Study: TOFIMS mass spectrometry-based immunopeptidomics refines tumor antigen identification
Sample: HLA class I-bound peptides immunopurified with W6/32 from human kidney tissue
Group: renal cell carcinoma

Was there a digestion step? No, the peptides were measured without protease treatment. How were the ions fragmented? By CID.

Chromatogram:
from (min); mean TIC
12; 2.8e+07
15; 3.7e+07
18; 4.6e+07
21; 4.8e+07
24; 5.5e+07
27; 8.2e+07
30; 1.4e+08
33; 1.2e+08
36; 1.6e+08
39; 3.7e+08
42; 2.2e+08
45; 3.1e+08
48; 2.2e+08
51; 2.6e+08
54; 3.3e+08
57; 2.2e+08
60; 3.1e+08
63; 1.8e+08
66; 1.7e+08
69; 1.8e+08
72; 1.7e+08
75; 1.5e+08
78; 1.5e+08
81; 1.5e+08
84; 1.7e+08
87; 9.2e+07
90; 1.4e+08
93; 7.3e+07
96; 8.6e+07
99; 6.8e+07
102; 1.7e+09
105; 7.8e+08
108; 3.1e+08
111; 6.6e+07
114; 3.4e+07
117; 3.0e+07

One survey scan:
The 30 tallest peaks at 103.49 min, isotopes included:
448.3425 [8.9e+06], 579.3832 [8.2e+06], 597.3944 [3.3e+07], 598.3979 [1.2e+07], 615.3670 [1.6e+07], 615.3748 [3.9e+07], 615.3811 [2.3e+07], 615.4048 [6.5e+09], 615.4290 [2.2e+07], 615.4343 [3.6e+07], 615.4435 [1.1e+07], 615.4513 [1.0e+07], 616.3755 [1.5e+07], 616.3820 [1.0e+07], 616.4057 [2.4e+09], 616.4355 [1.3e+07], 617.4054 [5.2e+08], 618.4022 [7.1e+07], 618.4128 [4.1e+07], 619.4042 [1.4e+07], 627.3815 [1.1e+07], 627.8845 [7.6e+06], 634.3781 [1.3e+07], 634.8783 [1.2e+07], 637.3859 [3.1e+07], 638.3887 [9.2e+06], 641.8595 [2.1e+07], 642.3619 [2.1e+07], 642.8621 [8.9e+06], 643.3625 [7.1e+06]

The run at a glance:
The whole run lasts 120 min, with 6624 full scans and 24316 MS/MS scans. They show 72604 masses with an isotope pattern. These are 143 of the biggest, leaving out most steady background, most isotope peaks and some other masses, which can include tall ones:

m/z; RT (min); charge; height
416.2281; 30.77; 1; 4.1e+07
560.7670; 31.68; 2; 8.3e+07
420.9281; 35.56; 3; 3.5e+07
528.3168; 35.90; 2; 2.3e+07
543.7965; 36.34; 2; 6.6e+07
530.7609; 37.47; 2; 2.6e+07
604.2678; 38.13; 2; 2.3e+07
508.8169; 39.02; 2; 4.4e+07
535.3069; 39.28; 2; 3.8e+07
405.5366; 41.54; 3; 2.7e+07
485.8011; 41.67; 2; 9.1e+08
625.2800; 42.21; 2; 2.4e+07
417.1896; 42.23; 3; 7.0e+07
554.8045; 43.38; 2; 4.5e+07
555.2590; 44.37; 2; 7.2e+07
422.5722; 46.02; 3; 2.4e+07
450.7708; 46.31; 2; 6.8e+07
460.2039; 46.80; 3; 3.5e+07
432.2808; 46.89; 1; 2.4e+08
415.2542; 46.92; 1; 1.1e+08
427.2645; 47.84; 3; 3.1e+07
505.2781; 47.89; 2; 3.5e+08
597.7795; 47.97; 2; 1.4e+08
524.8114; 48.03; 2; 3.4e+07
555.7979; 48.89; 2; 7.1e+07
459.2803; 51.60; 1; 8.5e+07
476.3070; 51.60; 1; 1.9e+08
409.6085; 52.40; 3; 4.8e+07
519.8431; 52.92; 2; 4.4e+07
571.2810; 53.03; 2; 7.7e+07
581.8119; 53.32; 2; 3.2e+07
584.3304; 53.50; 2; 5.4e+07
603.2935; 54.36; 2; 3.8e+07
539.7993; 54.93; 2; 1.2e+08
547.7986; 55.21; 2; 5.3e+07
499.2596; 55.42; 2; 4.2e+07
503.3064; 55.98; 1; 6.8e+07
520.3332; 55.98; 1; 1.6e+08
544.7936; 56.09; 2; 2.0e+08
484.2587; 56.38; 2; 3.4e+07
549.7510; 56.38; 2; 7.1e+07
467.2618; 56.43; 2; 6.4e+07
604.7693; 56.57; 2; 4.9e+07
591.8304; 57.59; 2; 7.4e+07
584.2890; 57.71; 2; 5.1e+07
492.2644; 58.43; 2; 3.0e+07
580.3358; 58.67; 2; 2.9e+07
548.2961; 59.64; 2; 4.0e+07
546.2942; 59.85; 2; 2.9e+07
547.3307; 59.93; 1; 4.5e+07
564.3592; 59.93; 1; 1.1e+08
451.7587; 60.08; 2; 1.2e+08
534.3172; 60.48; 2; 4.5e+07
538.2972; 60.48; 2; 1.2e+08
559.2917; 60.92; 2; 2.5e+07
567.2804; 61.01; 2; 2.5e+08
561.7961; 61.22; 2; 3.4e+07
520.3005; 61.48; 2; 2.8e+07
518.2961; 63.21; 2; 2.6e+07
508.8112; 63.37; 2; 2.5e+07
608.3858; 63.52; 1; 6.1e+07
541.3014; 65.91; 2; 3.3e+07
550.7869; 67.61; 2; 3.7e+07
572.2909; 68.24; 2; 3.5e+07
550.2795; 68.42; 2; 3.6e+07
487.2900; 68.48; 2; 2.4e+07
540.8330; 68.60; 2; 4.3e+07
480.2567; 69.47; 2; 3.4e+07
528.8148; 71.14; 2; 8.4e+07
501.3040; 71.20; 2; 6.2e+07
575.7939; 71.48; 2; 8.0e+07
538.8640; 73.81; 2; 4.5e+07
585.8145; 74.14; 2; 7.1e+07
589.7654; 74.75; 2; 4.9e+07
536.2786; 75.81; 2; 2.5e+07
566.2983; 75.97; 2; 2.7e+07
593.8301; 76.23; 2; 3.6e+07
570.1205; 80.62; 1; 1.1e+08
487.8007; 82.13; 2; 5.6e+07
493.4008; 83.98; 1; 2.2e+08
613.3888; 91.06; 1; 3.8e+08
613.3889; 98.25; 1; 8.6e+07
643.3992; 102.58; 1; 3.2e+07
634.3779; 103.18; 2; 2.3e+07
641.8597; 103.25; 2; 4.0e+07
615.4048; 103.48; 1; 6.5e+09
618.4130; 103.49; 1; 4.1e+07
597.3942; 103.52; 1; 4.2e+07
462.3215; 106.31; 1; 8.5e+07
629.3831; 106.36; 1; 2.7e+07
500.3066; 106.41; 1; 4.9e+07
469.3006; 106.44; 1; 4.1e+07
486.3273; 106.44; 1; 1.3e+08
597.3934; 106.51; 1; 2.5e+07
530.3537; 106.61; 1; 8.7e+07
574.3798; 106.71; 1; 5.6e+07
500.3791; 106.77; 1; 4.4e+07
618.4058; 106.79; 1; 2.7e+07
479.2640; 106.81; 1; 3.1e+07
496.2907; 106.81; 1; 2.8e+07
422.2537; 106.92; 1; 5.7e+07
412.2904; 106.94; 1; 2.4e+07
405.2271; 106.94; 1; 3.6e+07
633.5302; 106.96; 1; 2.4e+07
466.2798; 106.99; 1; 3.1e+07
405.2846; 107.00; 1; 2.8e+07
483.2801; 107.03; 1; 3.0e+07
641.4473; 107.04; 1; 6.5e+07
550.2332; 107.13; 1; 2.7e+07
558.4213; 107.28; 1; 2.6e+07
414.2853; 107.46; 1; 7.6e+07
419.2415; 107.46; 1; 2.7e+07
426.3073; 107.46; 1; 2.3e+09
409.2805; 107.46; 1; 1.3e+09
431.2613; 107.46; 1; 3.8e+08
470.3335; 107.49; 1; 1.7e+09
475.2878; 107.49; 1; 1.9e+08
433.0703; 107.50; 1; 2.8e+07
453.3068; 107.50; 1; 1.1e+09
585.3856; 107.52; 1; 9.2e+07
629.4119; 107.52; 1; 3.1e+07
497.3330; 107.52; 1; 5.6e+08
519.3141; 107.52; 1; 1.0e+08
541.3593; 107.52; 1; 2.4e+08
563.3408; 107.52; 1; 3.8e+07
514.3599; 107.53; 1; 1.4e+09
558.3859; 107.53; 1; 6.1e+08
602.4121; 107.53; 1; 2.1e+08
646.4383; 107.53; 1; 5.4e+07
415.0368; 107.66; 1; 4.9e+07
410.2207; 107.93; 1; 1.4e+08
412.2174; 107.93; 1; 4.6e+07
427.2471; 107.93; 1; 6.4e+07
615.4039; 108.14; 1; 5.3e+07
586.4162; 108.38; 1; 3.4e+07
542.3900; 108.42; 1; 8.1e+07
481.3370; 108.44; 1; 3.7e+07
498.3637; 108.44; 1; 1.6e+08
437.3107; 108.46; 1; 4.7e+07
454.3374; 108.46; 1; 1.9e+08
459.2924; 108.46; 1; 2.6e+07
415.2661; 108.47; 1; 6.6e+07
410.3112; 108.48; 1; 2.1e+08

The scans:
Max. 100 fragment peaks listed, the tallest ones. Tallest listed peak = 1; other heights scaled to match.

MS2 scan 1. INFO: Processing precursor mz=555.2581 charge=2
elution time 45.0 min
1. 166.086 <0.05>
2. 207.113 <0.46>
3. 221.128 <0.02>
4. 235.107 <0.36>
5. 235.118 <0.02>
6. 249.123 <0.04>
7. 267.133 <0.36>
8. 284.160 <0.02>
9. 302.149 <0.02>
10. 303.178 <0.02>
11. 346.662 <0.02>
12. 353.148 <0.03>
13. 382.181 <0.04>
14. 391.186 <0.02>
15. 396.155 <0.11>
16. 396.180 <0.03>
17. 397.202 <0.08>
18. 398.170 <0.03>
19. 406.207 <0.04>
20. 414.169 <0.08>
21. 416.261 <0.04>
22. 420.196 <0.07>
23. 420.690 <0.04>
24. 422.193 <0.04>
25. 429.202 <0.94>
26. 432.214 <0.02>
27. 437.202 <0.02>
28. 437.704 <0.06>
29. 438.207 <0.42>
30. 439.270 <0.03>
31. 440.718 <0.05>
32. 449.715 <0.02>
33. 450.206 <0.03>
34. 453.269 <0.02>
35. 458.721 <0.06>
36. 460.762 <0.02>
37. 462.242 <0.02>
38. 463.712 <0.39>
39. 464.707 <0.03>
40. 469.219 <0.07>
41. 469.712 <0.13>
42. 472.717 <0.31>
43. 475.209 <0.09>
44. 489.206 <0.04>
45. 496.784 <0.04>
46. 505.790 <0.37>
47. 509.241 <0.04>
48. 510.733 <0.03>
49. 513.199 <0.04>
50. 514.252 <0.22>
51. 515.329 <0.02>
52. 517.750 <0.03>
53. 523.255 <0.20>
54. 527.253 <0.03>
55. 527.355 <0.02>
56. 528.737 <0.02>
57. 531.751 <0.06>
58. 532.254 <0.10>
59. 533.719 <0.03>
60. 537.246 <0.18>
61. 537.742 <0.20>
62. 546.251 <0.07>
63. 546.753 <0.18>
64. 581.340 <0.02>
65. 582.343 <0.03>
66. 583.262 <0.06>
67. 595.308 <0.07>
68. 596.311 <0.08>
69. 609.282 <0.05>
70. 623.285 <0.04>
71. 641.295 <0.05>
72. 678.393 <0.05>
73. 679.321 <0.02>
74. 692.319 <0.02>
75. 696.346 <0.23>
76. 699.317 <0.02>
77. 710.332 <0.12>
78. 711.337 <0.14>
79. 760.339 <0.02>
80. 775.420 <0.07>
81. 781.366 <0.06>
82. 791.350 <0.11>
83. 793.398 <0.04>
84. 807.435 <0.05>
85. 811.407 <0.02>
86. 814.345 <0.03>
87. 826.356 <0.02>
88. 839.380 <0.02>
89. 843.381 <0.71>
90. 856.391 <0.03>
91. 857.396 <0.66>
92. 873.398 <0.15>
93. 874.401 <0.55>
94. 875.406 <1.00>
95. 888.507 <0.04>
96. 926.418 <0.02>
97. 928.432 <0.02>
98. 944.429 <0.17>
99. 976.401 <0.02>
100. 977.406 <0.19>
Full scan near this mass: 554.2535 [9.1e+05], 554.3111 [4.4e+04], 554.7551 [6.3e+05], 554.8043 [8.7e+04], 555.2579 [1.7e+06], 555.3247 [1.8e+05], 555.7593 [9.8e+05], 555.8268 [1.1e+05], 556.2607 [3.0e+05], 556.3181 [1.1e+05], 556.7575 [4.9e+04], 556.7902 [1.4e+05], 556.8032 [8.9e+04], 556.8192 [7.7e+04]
Best match: AYPHNLM(+15.99)TF (99%)
Source protein: Translocating chain-associated membrane protein 1 (TRAM1, Q15629)
Matched peaks:
166.086: y1
267.133: y2
414.169: y3
527.253: y4
641.295: y5
875.406: y7
438.207: y7(2+)
235.107: b2
469.219: b4
583.262: b5
696.346: b6
843.381: b7
422.193: b7(2+)
944.429: b8
472.717: b8(2+)
249.123: y2-18
396.155: y3-18
509.241: y4-18
623.285: y5-18
760.339: y6-18
811.407: y7-64
857.396: y7-18
406.207: y7-64(2+)
429.202: y7-18(2+)
510.733: y8-18(2+)
679.321: b6-17
826.356: b7-17
926.418: b8-18
463.712: b8-18(2+)
207.113: a2
523.255: parent-64(2+)
546.251: parent-18(2+)
235.118: internal PH
462.242: internal PHNL
609.282: internal PHNLM(+15.99)
Likely also present: YAYDGKDYI, charge 2, m/z 554.25; its peaks: b3 398.170, b4 513.199, y5 595.308, y6 710.332, y7 873.398, b8 976.401

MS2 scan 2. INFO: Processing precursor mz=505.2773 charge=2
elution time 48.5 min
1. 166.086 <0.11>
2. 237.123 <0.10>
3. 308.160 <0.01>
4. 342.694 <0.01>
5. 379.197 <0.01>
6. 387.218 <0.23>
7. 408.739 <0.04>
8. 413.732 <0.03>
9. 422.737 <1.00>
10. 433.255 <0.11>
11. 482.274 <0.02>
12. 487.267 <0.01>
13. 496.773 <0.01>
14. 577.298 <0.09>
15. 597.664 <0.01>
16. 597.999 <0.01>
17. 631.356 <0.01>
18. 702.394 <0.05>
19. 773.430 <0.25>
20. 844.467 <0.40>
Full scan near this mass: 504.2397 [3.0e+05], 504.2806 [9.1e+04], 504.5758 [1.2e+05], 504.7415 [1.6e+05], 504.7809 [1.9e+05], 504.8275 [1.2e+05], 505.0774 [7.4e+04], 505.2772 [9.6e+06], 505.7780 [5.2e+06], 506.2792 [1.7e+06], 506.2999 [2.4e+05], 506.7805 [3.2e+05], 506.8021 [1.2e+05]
Best match: RYIPTAAAF (99%)
Source protein: Protein transport protein Sec61 subunit alpha isoform 1 (SEC61A1, P61619) (or a close relative)
Matched peaks:
166.086: y1
237.123: y2
308.160: y3
379.197: y4
577.298: y6
433.255: b3
631.356: b5
702.394: b6
773.430: b7
387.218: b7(2+)
844.467: b8
422.737: b8(2+)
342.694: b6-18(2+)
413.732: b8-18(2+)

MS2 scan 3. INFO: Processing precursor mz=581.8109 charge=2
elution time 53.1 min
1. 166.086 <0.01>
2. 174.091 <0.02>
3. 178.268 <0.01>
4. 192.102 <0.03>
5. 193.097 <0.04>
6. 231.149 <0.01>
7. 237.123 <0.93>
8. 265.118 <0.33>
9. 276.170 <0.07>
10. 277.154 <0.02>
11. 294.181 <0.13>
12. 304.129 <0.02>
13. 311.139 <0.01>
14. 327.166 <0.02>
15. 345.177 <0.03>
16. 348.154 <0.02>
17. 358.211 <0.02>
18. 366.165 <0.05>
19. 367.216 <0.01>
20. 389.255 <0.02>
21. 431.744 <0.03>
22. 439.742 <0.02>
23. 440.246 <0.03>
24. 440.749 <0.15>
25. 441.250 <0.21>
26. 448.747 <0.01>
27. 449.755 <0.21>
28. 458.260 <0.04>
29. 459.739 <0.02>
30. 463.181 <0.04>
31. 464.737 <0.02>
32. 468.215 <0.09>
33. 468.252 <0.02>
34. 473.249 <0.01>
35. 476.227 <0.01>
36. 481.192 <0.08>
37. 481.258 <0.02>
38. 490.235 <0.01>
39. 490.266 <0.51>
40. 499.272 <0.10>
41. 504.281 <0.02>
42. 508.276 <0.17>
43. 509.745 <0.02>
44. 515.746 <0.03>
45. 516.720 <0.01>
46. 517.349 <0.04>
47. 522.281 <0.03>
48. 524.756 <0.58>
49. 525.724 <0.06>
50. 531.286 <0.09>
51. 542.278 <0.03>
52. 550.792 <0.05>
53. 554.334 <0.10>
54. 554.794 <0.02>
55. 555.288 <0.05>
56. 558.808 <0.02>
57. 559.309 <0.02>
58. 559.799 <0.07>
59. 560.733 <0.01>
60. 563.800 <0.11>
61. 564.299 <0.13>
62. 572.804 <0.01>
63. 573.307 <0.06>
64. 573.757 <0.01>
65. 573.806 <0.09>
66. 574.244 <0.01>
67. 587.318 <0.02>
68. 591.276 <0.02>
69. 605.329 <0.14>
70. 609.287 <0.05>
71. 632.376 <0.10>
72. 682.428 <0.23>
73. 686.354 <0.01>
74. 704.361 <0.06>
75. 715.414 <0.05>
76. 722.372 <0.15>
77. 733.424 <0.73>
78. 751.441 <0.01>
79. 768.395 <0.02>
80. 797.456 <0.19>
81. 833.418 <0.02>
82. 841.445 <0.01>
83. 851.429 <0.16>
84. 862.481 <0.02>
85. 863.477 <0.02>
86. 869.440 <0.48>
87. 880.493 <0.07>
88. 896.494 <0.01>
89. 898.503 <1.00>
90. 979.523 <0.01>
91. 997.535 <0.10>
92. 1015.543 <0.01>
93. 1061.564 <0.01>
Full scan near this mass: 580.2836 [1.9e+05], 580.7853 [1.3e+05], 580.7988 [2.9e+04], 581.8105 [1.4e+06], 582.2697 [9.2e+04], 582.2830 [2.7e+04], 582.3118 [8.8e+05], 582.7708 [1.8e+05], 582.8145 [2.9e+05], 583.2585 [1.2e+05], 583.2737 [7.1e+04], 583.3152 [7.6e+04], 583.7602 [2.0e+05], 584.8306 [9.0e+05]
Best match: TYTDKLFKF (99%)
Source protein: Cartilage acidic protein 1 (CRTAC1, Q9NQ79)
Matched peaks:
166.086: y1
294.181: y2
441.250: y3
554.334: y4
682.428: y5
797.456: y6
898.503: y7
449.755: y7(2+)
1061.564: y8
531.286: y8(2+)
265.118: b2
366.165: b3
481.192: b4
609.287: b5
722.372: b6
869.440: b7
997.535: b8
499.272: b8(2+)
276.170: y2-18
277.154: y2-17
880.493: y7-18
440.749: y7-18(2+)
522.281: y8-18(2+)
348.154: b3-18
463.181: b4-18
591.276: b5-18
704.361: b6-18
851.429: b7-18
979.523: b8-18
490.266: b8-18(2+)
237.123: a2
841.445: a7
572.804: parent-18(2+)
327.166: internal TDK-18
345.177: internal TDK
389.255: internal KLF
458.260: internal TDKL
504.281: internal DKLF
517.349: internal KLFK

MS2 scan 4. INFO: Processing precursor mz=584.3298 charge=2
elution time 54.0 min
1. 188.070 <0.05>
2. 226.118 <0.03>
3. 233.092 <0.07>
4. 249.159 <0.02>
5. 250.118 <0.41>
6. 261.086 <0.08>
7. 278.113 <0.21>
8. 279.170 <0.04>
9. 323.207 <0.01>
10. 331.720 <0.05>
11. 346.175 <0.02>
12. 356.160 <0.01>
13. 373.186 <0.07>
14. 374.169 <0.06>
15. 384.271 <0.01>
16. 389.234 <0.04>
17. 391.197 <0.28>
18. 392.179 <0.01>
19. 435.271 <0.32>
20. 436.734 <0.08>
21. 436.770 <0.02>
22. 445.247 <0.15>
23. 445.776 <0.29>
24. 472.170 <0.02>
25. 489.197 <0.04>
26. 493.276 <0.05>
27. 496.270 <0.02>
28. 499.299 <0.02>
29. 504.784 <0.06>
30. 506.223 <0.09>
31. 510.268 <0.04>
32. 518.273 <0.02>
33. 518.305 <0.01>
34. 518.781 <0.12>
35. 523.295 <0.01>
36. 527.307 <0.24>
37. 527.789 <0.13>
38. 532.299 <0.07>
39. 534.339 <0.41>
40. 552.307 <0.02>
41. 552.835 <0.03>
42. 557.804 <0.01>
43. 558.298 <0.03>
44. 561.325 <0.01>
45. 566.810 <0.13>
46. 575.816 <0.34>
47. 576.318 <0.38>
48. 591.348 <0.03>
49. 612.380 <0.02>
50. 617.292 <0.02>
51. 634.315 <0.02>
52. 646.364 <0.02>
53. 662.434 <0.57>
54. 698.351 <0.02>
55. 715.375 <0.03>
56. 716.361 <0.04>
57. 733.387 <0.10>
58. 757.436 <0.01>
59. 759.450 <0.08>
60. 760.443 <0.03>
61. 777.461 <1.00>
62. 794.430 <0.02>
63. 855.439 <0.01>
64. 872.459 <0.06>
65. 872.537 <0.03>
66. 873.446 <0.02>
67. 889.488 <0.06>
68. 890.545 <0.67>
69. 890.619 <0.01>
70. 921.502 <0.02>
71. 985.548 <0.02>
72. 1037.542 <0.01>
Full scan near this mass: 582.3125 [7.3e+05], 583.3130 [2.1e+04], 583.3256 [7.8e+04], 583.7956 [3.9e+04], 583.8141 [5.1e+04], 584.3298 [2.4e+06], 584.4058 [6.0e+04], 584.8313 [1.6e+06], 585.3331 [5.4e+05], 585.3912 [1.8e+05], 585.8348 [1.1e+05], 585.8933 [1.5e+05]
Best match: NYIDKVRFL (99%)
Source protein: Vimentin (VIM, P08670)
Matched peaks:
279.170: y2
435.271: y3
534.339: y4
662.434: y5
331.720: y5(2+)
777.461: y6
389.234: y6(2+)
890.545: y7
445.776: y7(2+)
527.307: y8(2+)
278.113: b2
391.197: b3
506.223: b4
634.315: b5
733.387: b6
889.488: b7
445.247: b7(2+)
518.781: b8(2+)
323.207: y5-17(2+)
759.450: y6-18
872.537: y7-18
436.770: y7-18(2+)
518.305: y8-18(2+)
261.086: b2-17
373.186: b3-18
374.169: b3-17
489.197: b4-17
617.292: b5-17
715.375: b6-18
716.361: b6-17
872.459: b7-17
436.734: b7-17(2+)
510.268: b8-17(2+)
250.118: a2
575.816: parent-17(2+)
384.271: internal KVR
392.179: internal YID
499.299: internal DKVR
576.318: parent-17(2+) M+1

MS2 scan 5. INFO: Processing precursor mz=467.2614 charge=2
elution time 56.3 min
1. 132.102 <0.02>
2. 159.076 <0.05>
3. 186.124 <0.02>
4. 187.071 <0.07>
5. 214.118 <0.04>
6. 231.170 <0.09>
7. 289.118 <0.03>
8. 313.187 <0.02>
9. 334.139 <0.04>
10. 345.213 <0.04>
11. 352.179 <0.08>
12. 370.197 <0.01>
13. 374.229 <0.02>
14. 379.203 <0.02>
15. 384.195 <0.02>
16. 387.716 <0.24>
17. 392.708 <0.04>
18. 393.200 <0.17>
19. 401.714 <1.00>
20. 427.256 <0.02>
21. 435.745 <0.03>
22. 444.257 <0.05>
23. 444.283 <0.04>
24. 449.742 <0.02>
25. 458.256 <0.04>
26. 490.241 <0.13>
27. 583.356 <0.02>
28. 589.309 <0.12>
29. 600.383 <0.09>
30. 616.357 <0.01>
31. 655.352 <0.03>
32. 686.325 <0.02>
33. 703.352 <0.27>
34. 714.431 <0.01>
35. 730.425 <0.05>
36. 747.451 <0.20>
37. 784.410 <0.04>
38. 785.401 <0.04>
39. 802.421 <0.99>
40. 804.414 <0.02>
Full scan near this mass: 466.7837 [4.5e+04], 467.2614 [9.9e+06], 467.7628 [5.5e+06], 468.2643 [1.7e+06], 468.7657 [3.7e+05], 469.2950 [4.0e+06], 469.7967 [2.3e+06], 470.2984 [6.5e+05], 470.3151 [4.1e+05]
Best match: DAFRVNVI (99%)
Source protein: AP-2 complex subunit mu (AP2M1, Q96CW1)
Matched peaks:
132.102: y1
231.170: y2
345.213: y3
444.283: y4
600.383: y5
747.451: y6
374.229: y6(2+)
187.071: b2
334.139: b3
490.241: b4
589.309: b5
703.352: b6
352.179: b6(2+)
802.421: b7
401.714: b7(2+)
427.256: y4-17
583.356: y5-17
730.425: y6-17
686.325: b6-17
784.410: b7-18
785.401: b7-17
392.708: b7-18(2+)
393.200: b7-17(2+)
159.076: a2
458.256: parent-18(2+)
186.124: internal VN-28
214.118: internal VN
313.187: internal VNV

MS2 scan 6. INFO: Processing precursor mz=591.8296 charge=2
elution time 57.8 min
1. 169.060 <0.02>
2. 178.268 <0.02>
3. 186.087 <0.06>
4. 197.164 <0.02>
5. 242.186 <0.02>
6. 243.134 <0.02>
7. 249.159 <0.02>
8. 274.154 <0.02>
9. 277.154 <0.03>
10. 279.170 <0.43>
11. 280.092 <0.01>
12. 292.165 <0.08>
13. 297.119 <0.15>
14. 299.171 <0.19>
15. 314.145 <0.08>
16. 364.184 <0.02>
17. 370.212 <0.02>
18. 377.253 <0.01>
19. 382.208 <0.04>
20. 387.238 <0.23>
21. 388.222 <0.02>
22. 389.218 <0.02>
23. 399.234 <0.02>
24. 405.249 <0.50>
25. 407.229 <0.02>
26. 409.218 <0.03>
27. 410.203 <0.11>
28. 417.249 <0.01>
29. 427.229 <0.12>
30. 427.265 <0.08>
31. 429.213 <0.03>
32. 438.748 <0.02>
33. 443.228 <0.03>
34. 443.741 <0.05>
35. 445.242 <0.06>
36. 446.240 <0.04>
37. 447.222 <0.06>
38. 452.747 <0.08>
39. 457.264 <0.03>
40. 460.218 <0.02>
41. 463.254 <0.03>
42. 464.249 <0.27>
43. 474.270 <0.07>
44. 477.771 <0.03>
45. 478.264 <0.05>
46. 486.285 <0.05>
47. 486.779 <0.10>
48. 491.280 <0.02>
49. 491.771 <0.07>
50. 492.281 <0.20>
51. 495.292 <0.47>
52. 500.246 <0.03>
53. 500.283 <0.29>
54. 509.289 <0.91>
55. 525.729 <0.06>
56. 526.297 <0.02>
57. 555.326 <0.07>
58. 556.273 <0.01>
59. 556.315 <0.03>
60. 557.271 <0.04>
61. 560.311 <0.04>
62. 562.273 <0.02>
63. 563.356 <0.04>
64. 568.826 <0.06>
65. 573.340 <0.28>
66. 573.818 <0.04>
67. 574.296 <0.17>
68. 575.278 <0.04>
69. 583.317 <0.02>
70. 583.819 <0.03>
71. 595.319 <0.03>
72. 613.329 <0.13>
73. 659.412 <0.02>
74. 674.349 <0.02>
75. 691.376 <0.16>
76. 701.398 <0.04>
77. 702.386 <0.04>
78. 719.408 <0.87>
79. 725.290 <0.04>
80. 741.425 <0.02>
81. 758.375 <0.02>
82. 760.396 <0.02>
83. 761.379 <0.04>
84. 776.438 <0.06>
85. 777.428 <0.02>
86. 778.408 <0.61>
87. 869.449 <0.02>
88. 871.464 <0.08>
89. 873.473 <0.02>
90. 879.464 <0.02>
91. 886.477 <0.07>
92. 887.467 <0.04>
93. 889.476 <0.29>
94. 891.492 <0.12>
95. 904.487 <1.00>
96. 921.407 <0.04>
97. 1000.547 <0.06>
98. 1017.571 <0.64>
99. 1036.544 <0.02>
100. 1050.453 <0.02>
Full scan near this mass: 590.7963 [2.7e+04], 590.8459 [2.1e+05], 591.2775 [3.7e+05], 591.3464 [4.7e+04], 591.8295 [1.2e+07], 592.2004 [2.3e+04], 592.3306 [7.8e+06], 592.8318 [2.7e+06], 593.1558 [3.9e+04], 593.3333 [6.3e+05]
Best match: KYLSVQGQLF (99%)
Source protein: Mitochondrial carrier homolog 1 (MTCH1, Q9NZJ7)
Matched peaks:
279.170: y2
407.229: y3
464.249: y4
691.376: y6
778.408: y7
891.492: y8
292.165: b2
405.249: b3
492.281: b4
719.408: b6
904.487: b8
452.747: b8(2+)
1017.571: b9
509.289: b9(2+)
389.218: y3-18
446.240: y4-18
447.222: y4-17
575.278: y5-17
674.349: y6-17
760.396: y7-18
761.379: y7-17
1036.544: y9-18
274.154: b2-18
387.238: b3-18
388.222: b3-17
474.270: b4-18
573.340: b5-18
701.398: b6-18
702.386: b6-17
886.477: b8-18
887.467: b8-17
443.741: b8-18(2+)
1000.547: b9-17
500.283: b9-18(2+)
377.253: a3
583.317: parent-17(2+)
186.087: internal QG
249.159: internal YL-28
277.154: internal YL
299.171: internal GQL
314.145: internal QGQ
364.184: internal YLS
427.229: internal QGQL
463.254: internal YLSV

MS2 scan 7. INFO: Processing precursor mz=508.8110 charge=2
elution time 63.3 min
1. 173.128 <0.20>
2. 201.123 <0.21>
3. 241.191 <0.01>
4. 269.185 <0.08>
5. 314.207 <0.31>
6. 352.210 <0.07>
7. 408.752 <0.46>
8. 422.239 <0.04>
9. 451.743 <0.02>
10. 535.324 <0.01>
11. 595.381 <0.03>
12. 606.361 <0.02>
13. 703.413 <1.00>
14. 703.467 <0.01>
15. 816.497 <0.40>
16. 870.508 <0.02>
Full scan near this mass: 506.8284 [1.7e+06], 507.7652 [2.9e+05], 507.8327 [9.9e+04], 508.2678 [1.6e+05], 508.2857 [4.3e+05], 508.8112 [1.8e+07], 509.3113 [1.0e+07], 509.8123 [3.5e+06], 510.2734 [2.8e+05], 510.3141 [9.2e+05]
Best match: SILPAIFQK (99%)
Source protein: Transmembrane protein 41B (TMEM41B, Q5BJD5)
Matched peaks:
422.239: y3
535.324: y4
606.361: y5
703.413: y6
352.210: y6(2+)
816.497: y7
408.752: y7(2+)
201.123: b2
314.207: b3
595.381: b6
870.508: b8
173.128: a2

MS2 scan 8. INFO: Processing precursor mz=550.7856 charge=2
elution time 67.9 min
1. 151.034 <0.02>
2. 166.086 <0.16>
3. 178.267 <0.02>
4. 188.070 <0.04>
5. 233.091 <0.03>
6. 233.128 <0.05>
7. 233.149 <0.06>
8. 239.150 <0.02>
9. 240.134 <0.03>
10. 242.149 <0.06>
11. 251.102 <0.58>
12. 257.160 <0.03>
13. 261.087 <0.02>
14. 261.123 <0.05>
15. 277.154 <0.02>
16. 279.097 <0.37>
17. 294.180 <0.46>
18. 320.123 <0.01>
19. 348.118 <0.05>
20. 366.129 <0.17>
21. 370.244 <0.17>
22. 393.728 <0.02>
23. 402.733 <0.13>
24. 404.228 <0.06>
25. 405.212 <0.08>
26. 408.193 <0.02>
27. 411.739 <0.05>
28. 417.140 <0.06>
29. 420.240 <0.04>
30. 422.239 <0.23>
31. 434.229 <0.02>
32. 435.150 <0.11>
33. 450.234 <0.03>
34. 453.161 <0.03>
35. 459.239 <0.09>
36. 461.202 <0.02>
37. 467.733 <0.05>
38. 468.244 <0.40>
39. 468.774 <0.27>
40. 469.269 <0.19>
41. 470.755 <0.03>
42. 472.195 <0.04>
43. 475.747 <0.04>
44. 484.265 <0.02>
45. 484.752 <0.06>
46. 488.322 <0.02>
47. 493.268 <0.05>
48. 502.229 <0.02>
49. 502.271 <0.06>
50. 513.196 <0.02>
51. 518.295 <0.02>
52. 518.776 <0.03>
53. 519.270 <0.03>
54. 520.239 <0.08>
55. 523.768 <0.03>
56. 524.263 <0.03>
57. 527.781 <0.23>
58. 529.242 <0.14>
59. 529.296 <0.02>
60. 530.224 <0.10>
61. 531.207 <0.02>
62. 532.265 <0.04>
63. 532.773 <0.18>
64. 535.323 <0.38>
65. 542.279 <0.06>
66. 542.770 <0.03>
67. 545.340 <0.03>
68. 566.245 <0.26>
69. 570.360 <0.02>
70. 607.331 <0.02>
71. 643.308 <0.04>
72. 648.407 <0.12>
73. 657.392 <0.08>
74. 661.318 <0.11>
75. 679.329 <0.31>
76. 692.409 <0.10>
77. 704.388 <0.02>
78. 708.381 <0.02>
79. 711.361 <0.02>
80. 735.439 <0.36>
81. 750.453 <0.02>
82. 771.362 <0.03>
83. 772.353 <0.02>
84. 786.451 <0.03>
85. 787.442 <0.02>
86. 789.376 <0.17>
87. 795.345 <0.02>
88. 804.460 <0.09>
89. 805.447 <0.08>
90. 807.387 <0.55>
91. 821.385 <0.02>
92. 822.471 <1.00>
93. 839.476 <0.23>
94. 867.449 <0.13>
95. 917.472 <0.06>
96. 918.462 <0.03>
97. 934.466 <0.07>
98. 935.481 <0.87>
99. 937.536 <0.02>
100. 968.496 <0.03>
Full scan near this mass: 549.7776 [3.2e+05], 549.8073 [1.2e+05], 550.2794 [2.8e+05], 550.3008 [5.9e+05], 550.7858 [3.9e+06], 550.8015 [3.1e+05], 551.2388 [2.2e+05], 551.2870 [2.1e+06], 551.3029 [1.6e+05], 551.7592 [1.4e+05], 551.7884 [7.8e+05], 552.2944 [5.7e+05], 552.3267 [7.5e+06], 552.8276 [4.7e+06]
Best match: DYSSILQKF (99%)
Source protein: Formin-binding protein 1 (FNBP1, Q96RU3)
Matched peaks:
166.086: y1
294.180: y2
422.239: y3
535.323: y4
648.407: y5
735.439: y6
822.471: y7
411.739: y7(2+)
493.268: y8(2+)
279.097: b2
366.129: b3
453.161: b4
566.245: b5
679.329: b6
807.387: b7
935.481: b8
468.244: b8(2+)
277.154: y2-17
404.228: y3-18
405.212: y3-17
518.295: y4-17
804.460: y7-18
805.447: y7-17
402.733: y7-18(2+)
484.265: y8-18(2+)
484.752: y8-17(2+)
261.087: b2-18
348.118: b3-18
435.150: b4-18
661.318: b6-18
789.376: b7-18
917.472: b8-18
918.462: b8-17
459.239: b8-18(2+)
251.102: a2
242.149: internal LQ
257.160: internal QK
370.244: internal LQK
Likely also present: YPFFRGVTI, charge 2, m/z 550.30; its peaks: y2 233.149, b2 261.123, b3 408.193, y5 545.340, y6 692.409, b5 711.361, y7 839.476, b7 867.449, b8 968.496

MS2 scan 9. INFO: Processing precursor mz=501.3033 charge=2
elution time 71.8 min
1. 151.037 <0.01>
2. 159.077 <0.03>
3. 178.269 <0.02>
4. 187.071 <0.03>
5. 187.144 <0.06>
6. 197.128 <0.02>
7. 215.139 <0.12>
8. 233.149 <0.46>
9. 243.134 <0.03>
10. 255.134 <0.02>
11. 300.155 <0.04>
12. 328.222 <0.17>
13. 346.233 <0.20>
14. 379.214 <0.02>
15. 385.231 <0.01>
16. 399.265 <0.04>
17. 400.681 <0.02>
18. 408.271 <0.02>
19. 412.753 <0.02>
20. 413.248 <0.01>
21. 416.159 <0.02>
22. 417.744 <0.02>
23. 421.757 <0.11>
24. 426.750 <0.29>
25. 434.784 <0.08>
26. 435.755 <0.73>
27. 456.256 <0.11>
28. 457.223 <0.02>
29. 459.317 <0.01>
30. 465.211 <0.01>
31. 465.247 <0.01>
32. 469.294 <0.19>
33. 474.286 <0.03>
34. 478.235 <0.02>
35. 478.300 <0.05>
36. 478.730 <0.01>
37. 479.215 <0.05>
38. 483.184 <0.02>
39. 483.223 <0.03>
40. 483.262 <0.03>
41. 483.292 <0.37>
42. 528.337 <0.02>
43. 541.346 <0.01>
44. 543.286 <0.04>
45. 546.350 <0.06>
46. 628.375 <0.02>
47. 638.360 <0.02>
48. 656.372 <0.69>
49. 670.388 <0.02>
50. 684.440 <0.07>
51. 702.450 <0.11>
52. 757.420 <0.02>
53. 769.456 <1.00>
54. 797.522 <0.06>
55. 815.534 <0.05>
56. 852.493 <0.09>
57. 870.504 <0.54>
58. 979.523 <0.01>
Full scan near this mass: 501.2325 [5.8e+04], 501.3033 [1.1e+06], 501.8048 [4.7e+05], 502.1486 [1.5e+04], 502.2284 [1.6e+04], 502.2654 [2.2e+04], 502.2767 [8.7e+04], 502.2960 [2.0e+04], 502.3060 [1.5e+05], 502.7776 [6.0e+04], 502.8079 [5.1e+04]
Best match: DALRSILTI (99%)
Source protein: Methionine--tRNA ligase, cytoplasmic (MARS1, P56192)
Matched peaks:
233.149: y2
346.233: y3
459.317: y4
546.350: y5
702.450: y6
815.534: y7
408.271: y7(2+)
187.071: b2
300.155: b3
456.256: b4
543.286: b5
656.372: b6
769.456: b7
385.231: b7(2+)
870.504: b8
435.755: b8(2+)
215.139: y2-18
328.222: y3-18
528.337: y5-18
684.440: y6-18
797.522: y7-18
399.265: y7-18(2+)
434.784: y8-18(2+)
638.360: b6-18
852.493: b8-18
426.750: b8-18(2+)
159.077: a2
628.375: a6

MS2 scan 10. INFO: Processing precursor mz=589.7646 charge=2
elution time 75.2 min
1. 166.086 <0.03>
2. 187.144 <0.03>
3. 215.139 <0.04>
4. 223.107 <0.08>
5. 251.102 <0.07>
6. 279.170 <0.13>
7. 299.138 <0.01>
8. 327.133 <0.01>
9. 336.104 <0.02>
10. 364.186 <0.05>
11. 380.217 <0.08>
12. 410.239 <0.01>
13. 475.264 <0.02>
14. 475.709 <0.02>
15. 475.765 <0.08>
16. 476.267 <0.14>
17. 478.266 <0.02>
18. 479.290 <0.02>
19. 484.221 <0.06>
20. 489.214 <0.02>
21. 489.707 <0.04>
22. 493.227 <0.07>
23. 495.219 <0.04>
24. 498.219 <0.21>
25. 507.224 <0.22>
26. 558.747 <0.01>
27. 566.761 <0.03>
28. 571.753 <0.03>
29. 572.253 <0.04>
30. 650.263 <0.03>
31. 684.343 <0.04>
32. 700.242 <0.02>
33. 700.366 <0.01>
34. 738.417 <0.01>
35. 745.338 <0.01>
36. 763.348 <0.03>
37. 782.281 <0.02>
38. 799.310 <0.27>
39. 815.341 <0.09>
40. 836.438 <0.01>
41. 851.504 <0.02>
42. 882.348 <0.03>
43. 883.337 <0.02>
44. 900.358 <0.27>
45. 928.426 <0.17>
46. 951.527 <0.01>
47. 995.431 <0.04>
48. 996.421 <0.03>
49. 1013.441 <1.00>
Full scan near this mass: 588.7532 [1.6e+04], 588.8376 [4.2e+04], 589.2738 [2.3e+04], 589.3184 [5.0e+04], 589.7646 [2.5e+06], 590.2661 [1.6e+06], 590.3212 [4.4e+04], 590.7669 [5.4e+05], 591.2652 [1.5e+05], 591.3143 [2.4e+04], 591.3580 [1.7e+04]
Best match: SYAASGM(+15.99)CLLF (90%)
Source protein: Sodium- and chloride-dependent GABA transporter 3 (SLC6A11, P48066)
Matched peaks:
166.086: y1
279.170: y2
928.426: y9
251.102: b2
900.358: b9
1013.441: b10
882.348: b9-18
995.431: b10-18
223.107: a2

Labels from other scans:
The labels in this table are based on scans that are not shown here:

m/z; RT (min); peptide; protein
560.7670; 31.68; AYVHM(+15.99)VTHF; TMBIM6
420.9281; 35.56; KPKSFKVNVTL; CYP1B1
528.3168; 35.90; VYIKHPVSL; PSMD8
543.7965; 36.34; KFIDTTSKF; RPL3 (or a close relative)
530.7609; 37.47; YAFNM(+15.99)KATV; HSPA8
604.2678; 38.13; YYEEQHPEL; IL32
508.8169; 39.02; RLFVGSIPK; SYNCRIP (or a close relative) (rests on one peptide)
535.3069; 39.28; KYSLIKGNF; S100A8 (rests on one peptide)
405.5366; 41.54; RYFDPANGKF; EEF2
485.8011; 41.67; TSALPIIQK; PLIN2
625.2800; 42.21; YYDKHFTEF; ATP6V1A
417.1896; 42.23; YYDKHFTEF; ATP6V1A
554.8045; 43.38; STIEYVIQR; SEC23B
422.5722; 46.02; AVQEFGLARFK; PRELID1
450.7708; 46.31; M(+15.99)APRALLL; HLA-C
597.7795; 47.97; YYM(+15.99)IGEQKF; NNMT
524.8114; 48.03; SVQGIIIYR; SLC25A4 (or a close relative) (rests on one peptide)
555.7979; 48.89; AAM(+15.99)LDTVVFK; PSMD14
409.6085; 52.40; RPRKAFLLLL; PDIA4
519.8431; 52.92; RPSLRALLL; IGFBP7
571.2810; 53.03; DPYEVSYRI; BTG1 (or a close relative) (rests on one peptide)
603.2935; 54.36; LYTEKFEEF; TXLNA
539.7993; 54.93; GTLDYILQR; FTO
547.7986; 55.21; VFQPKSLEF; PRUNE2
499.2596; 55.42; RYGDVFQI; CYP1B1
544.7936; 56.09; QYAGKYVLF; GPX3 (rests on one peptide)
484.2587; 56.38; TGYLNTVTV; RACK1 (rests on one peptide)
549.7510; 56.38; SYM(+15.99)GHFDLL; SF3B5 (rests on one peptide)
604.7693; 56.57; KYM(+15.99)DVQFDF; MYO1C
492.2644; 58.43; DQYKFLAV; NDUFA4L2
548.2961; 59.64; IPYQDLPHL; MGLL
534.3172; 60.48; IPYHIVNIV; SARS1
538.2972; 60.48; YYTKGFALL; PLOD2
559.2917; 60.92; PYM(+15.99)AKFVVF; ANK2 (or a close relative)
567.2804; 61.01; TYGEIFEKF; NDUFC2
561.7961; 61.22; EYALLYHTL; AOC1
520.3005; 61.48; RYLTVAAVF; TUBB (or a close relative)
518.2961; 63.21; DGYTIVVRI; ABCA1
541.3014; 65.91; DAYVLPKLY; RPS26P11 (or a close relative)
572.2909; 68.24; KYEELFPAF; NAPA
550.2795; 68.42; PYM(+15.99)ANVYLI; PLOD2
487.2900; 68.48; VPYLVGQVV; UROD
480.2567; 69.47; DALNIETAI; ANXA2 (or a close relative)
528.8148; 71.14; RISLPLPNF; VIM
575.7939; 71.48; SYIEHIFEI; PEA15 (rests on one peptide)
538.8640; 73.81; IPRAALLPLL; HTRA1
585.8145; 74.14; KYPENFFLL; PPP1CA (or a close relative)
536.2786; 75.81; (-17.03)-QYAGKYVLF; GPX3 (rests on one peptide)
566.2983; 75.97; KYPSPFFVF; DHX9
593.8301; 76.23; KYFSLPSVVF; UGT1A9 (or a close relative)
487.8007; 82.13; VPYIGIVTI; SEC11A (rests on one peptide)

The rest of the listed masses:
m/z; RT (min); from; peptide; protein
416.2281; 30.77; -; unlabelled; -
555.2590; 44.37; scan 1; AYPHNLM(+15.99)TF; TRAM1
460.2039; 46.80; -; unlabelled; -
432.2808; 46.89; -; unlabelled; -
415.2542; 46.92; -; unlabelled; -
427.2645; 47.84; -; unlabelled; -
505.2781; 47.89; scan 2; RYIPTAAAF; SEC61A1 (or a close relative)
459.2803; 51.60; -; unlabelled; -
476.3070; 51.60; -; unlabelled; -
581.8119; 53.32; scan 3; TYTDKLFKF; CRTAC1
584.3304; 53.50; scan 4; NYIDKVRFL; VIM
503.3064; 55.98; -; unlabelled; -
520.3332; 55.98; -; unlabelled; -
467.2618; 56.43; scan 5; DAFRVNVI; AP2M1
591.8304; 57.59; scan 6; KYLSVQGQLF; MTCH1
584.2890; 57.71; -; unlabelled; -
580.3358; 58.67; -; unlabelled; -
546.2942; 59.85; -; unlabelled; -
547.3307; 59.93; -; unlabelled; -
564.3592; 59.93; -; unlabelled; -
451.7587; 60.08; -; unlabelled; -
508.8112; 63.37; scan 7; SILPAIFQK; TMEM41B
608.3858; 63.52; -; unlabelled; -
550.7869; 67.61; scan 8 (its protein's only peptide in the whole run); DYSSILQKF; FNBP1 (rests on one peptide)
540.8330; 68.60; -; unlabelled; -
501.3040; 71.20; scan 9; DALRSILTI; MARS1
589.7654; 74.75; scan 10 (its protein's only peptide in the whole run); SYAASGM(+15.99)CLLF; SLC6A11 (rests on one peptide)
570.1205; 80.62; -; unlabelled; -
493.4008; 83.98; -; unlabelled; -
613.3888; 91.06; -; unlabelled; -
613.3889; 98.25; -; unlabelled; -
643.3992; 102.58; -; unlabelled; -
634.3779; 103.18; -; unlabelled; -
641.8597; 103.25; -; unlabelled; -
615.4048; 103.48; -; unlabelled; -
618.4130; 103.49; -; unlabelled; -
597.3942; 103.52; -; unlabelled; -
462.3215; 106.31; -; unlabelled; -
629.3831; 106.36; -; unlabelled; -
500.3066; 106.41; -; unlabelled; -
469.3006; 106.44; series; likely a PEG-type polymer or detergent, in a series 44.026 Da apart in neutral mass; -
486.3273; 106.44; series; likely a PEG-type polymer or detergent, in a series 44.026 Da apart in neutral mass; -
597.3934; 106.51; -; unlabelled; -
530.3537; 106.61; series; likely a PEG-type polymer or detergent, in a series 44.026 Da apart in neutral mass; -
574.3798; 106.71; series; likely a PEG-type polymer or detergent, in a series 44.026 Da apart in neutral mass; -
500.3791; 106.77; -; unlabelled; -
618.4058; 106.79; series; likely a PEG-type polymer or detergent, in a series 44.026 Da apart in neutral mass; -
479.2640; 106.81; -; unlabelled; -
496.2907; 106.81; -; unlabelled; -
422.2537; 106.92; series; likely a PEG-type polymer or detergent, in a series 44.026 Da apart in neutral mass; -
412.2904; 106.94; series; likely a PEG-type polymer or detergent, in a series 44.026 Da apart in neutral mass; -
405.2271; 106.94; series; likely a PEG-type polymer or detergent, in a series 44.026 Da apart in neutral mass; -
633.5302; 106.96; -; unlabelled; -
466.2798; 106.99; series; likely a PEG-type polymer or detergent, in a series 44.026 Da apart in neutral mass; -
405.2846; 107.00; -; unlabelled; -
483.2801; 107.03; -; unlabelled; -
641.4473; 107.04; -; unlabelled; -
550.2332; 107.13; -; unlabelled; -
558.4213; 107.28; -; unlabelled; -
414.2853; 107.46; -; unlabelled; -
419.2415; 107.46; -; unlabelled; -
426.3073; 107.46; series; likely a PEG-type polymer or detergent, in a series 44.026 Da apart in neutral mass; -
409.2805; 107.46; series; likely a PEG-type polymer or detergent, in a series 44.026 Da apart in neutral mass; -
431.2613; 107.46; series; likely a PEG-type polymer or detergent, in a series 44.026 Da apart in neutral mass; -
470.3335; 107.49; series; likely a PEG-type polymer or detergent, in a series 44.026 Da apart in neutral mass; -
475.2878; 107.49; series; likely a PEG-type polymer or detergent, in a series 44.026 Da apart in neutral mass; -
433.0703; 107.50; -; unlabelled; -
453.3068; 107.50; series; likely a PEG-type polymer or detergent, in a series 44.026 Da apart in neutral mass; -
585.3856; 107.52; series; likely a PEG-type polymer or detergent, in a series 44.026 Da apart in neutral mass; -
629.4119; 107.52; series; likely a PEG-type polymer or detergent, in a series 44.026 Da apart in neutral mass; -
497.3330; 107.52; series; likely a PEG-type polymer or detergent, in a series 44.026 Da apart in neutral mass; -
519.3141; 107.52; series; likely a PEG-type polymer or detergent, in a series 44.026 Da apart in neutral mass; -
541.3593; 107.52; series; likely a PEG-type polymer or detergent, in a series 44.026 Da apart in neutral mass; -
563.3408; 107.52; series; likely a PEG-type polymer or detergent, in a series 44.026 Da apart in neutral mass; -
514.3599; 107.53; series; likely a PEG-type polymer or detergent, in a series 44.026 Da apart in neutral mass; -
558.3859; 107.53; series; likely a PEG-type polymer or detergent, in a series 44.026 Da apart in neutral mass; -
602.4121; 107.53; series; likely a PEG-type polymer or detergent, in a series 44.026 Da apart in neutral mass; -
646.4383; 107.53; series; likely a PEG-type polymer or detergent, in a series 44.026 Da apart in neutral mass; -
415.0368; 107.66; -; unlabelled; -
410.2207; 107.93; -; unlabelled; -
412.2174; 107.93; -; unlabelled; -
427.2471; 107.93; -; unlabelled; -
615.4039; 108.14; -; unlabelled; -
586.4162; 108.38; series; likely a PEG-type polymer or detergent, in a series 44.026 Da apart in neutral mass; -
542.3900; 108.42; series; likely a PEG-type polymer or detergent, in a series 44.026 Da apart in neutral mass; -
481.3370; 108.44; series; likely a PEG-type polymer or detergent, in a series 44.026 Da apart in neutral mass; -
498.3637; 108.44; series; likely a PEG-type polymer or detergent, in a series 44.026 Da apart in neutral mass; -
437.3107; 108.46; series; likely a PEG-type polymer or detergent, in a series 44.026 Da apart in neutral mass; -
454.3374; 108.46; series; likely a PEG-type polymer or detergent, in a series 44.026 Da apart in neutral mass; -
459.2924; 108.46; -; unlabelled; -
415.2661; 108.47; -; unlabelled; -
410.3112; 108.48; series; likely a PEG-type polymer or detergent, in a series 44.026 Da apart in neutral mass; -

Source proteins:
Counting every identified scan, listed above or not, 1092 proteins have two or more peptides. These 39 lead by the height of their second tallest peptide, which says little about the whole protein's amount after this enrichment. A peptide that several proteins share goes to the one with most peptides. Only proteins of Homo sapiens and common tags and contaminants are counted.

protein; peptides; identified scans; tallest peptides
Vimentin (VIM, P08670); 10; 91; 8.4e+07 5.4e+07 6.4e+06
Procollagen-lysine,2-oxoglutarate 5-dioxygenase 2 (PLOD2, O00469); 14; 77; 1.2e+08 3.6e+07 1.4e+07
Cytochrome P450 1B1 (CYP1B1, Q16678); 4; 22; 4.2e+07 3.5e+07 3.0e+06
HLA class I histocompatibility antigen, C alpha chain (HLA-C, P10321); 5; 25; 6.8e+07 2.3e+07 4.4e+06
Perilipin-2 (PLIN2, Q99541); 11; 156; 9.1e+08 2.2e+07 6.6e+06
UDP-glucuronosyltransferase 1A9 (UGT1A9, O60656); 9; 47; 3.6e+07 1.9e+07 2.6e+06
BOS complex subunit NOMO1 (NOMO1, Q15155) (or a close relative); 7; 24; 2.0e+07 1.9e+07 4.2e+06
Tensin-1 (TNS1, Q9HBL0); 7; 30; 2.1e+07 1.8e+07 1.5e+07
Nicotinamide N-methyltransferase (NNMT, P40261); 5; 35; 1.4e+08 1.7e+07 1.7e+06
HLA class I histocompatibility antigen, A alpha chain (HLA-A, P04439); 3; 18; 2.2e+07 1.7e+07 3.7e+06
Elongation factor 2 (EEF2, P13639); 9; 48; 2.7e+07 1.6e+07 6.7e+06
Putative ribosomal protein eS26-like (RPS26P11, Q5JNZ5) (or a close relative); 7; 29; 3.3e+07 1.4e+07 7.6e+06
E3 ubiquitin-protein ligase TRIP12 (TRIP12, Q14669); 5; 17; 1.7e+07 1.2e+07 5.3e+05
HLA class II histocompatibility antigen, DP beta 1 chain (HLA-DPB1, P04440); 4; 12; 1.2e+07 1.2e+07 8.6e+06
Insulin-like growth factor-binding protein 7 (IGFBP7, Q16270); 2; 6; 4.4e+07 1.2e+07
Translocating chain-associated membrane protein 1 (TRAM1, Q15629); 6; 21; 7.2e+07 1.1e+07 9.7e+05
Probable ATP-dependent RNA helicase DDX5 (DDX5, P17844); 4; 21; 1.3e+07 1.1e+07 7.5e+05
PRELI domain-containing protein 1, mitochondrial (PRELID1, Q9Y255); 2; 12; 2.4e+07 1.1e+07
Ceruloplasmin (CP, P00450); 10; 41; 1.3e+07 1.0e+07 4.3e+06
Heat shock cognate 71 kDa protein (HSPA8, P11142); 6; 25; 2.6e+07 1.0e+07 3.8e+06
V-type proton ATPase subunit d 1 (ATP6V0D1, P61421); 3; 20; 1.6e+07 1.0e+07 5.2e+06
Protein transport protein Sec23B (SEC23B, Q15437); 3; 14; 4.5e+07 1.0e+07 8.9e+05
HLA class I histocompatibility antigen, B alpha chain (HLA-B, P01889); 8; 24; 1.9e+07 8.8e+06 5.4e+06
26S proteasome non-ATPase regulatory subunit 14 (PSMD14, O00487); 7; 29; 7.1e+07 8.7e+06 7.6e+06
Actin, cytoplasmic 2 (ACTG1, P63261) (or a close relative); 10; 23; 1.5e+07 8.1e+06 2.2e+06
AP-3 complex subunit delta-1 (AP3D1, O14617); 3; 10; 1.2e+07 7.9e+06 3.5e+05
Signal transducer and activator of transcription 3 (STAT3, P40763); 4; 18; 9.5e+06 7.3e+06 9.4e+05
NADH dehydrogenase [ubiquinone] 1 alpha subcomplex subunit 4-like 2 (NDUFA4L2, Q9NRX3); 5; 17; 3.0e+07 7.2e+06 6.4e+06
AP-2 complex subunit sigma (AP2S1, P53680); 3; 14; 1.7e+07 7.2e+06 5.8e+06
Short transient receptor potential channel 4-associated protein (TRPC4AP, Q8TEL6); 4; 22; 2.0e+07 7.1e+06 2.2e+06
Protein transport protein Sec61 subunit alpha isoform 1 (SEC61A1, P61619); 5; 36; 3.5e+08 6.8e+06 1.4e+06
Protein mono-ADP-ribosyltransferase PARP14 (PARP14, Q460N5); 6; 22; 1.5e+07 5.9e+06 3.9e+06
Mitotic checkpoint protein BUB3 (BUB3, O43684); 4; 20; 7.8e+06 5.9e+06 1.7e+06
Nesprin-2 (SYNE2, Q8WXH0); 5; 12; 7.0e+06 5.9e+06 2.3e+06
Cellular tumor antigen p53 (TP53, P04637); 3; 12; 8.5e+06 5.9e+06 4.2e+06
NADH dehydrogenase [ubiquinone] 1 subunit C2 (NDUFC2, O95298); 3; 88; 2.5e+08 5.7e+06 3.3e+05
Elongation factor 1-alpha 1 (EEF1A1, P68104) (or a close relative); 7; 31; 6.4e+06 5.7e+06 2.1e+06
Hexokinase-2 (HK2, P52789); 5; 17; 1.9e+07 5.7e+06 2.2e+06
Casein kinase II subunit alpha (CSNK2A1, P68400) (or a close relative); 2; 8; 6.3e+06 5.6e+06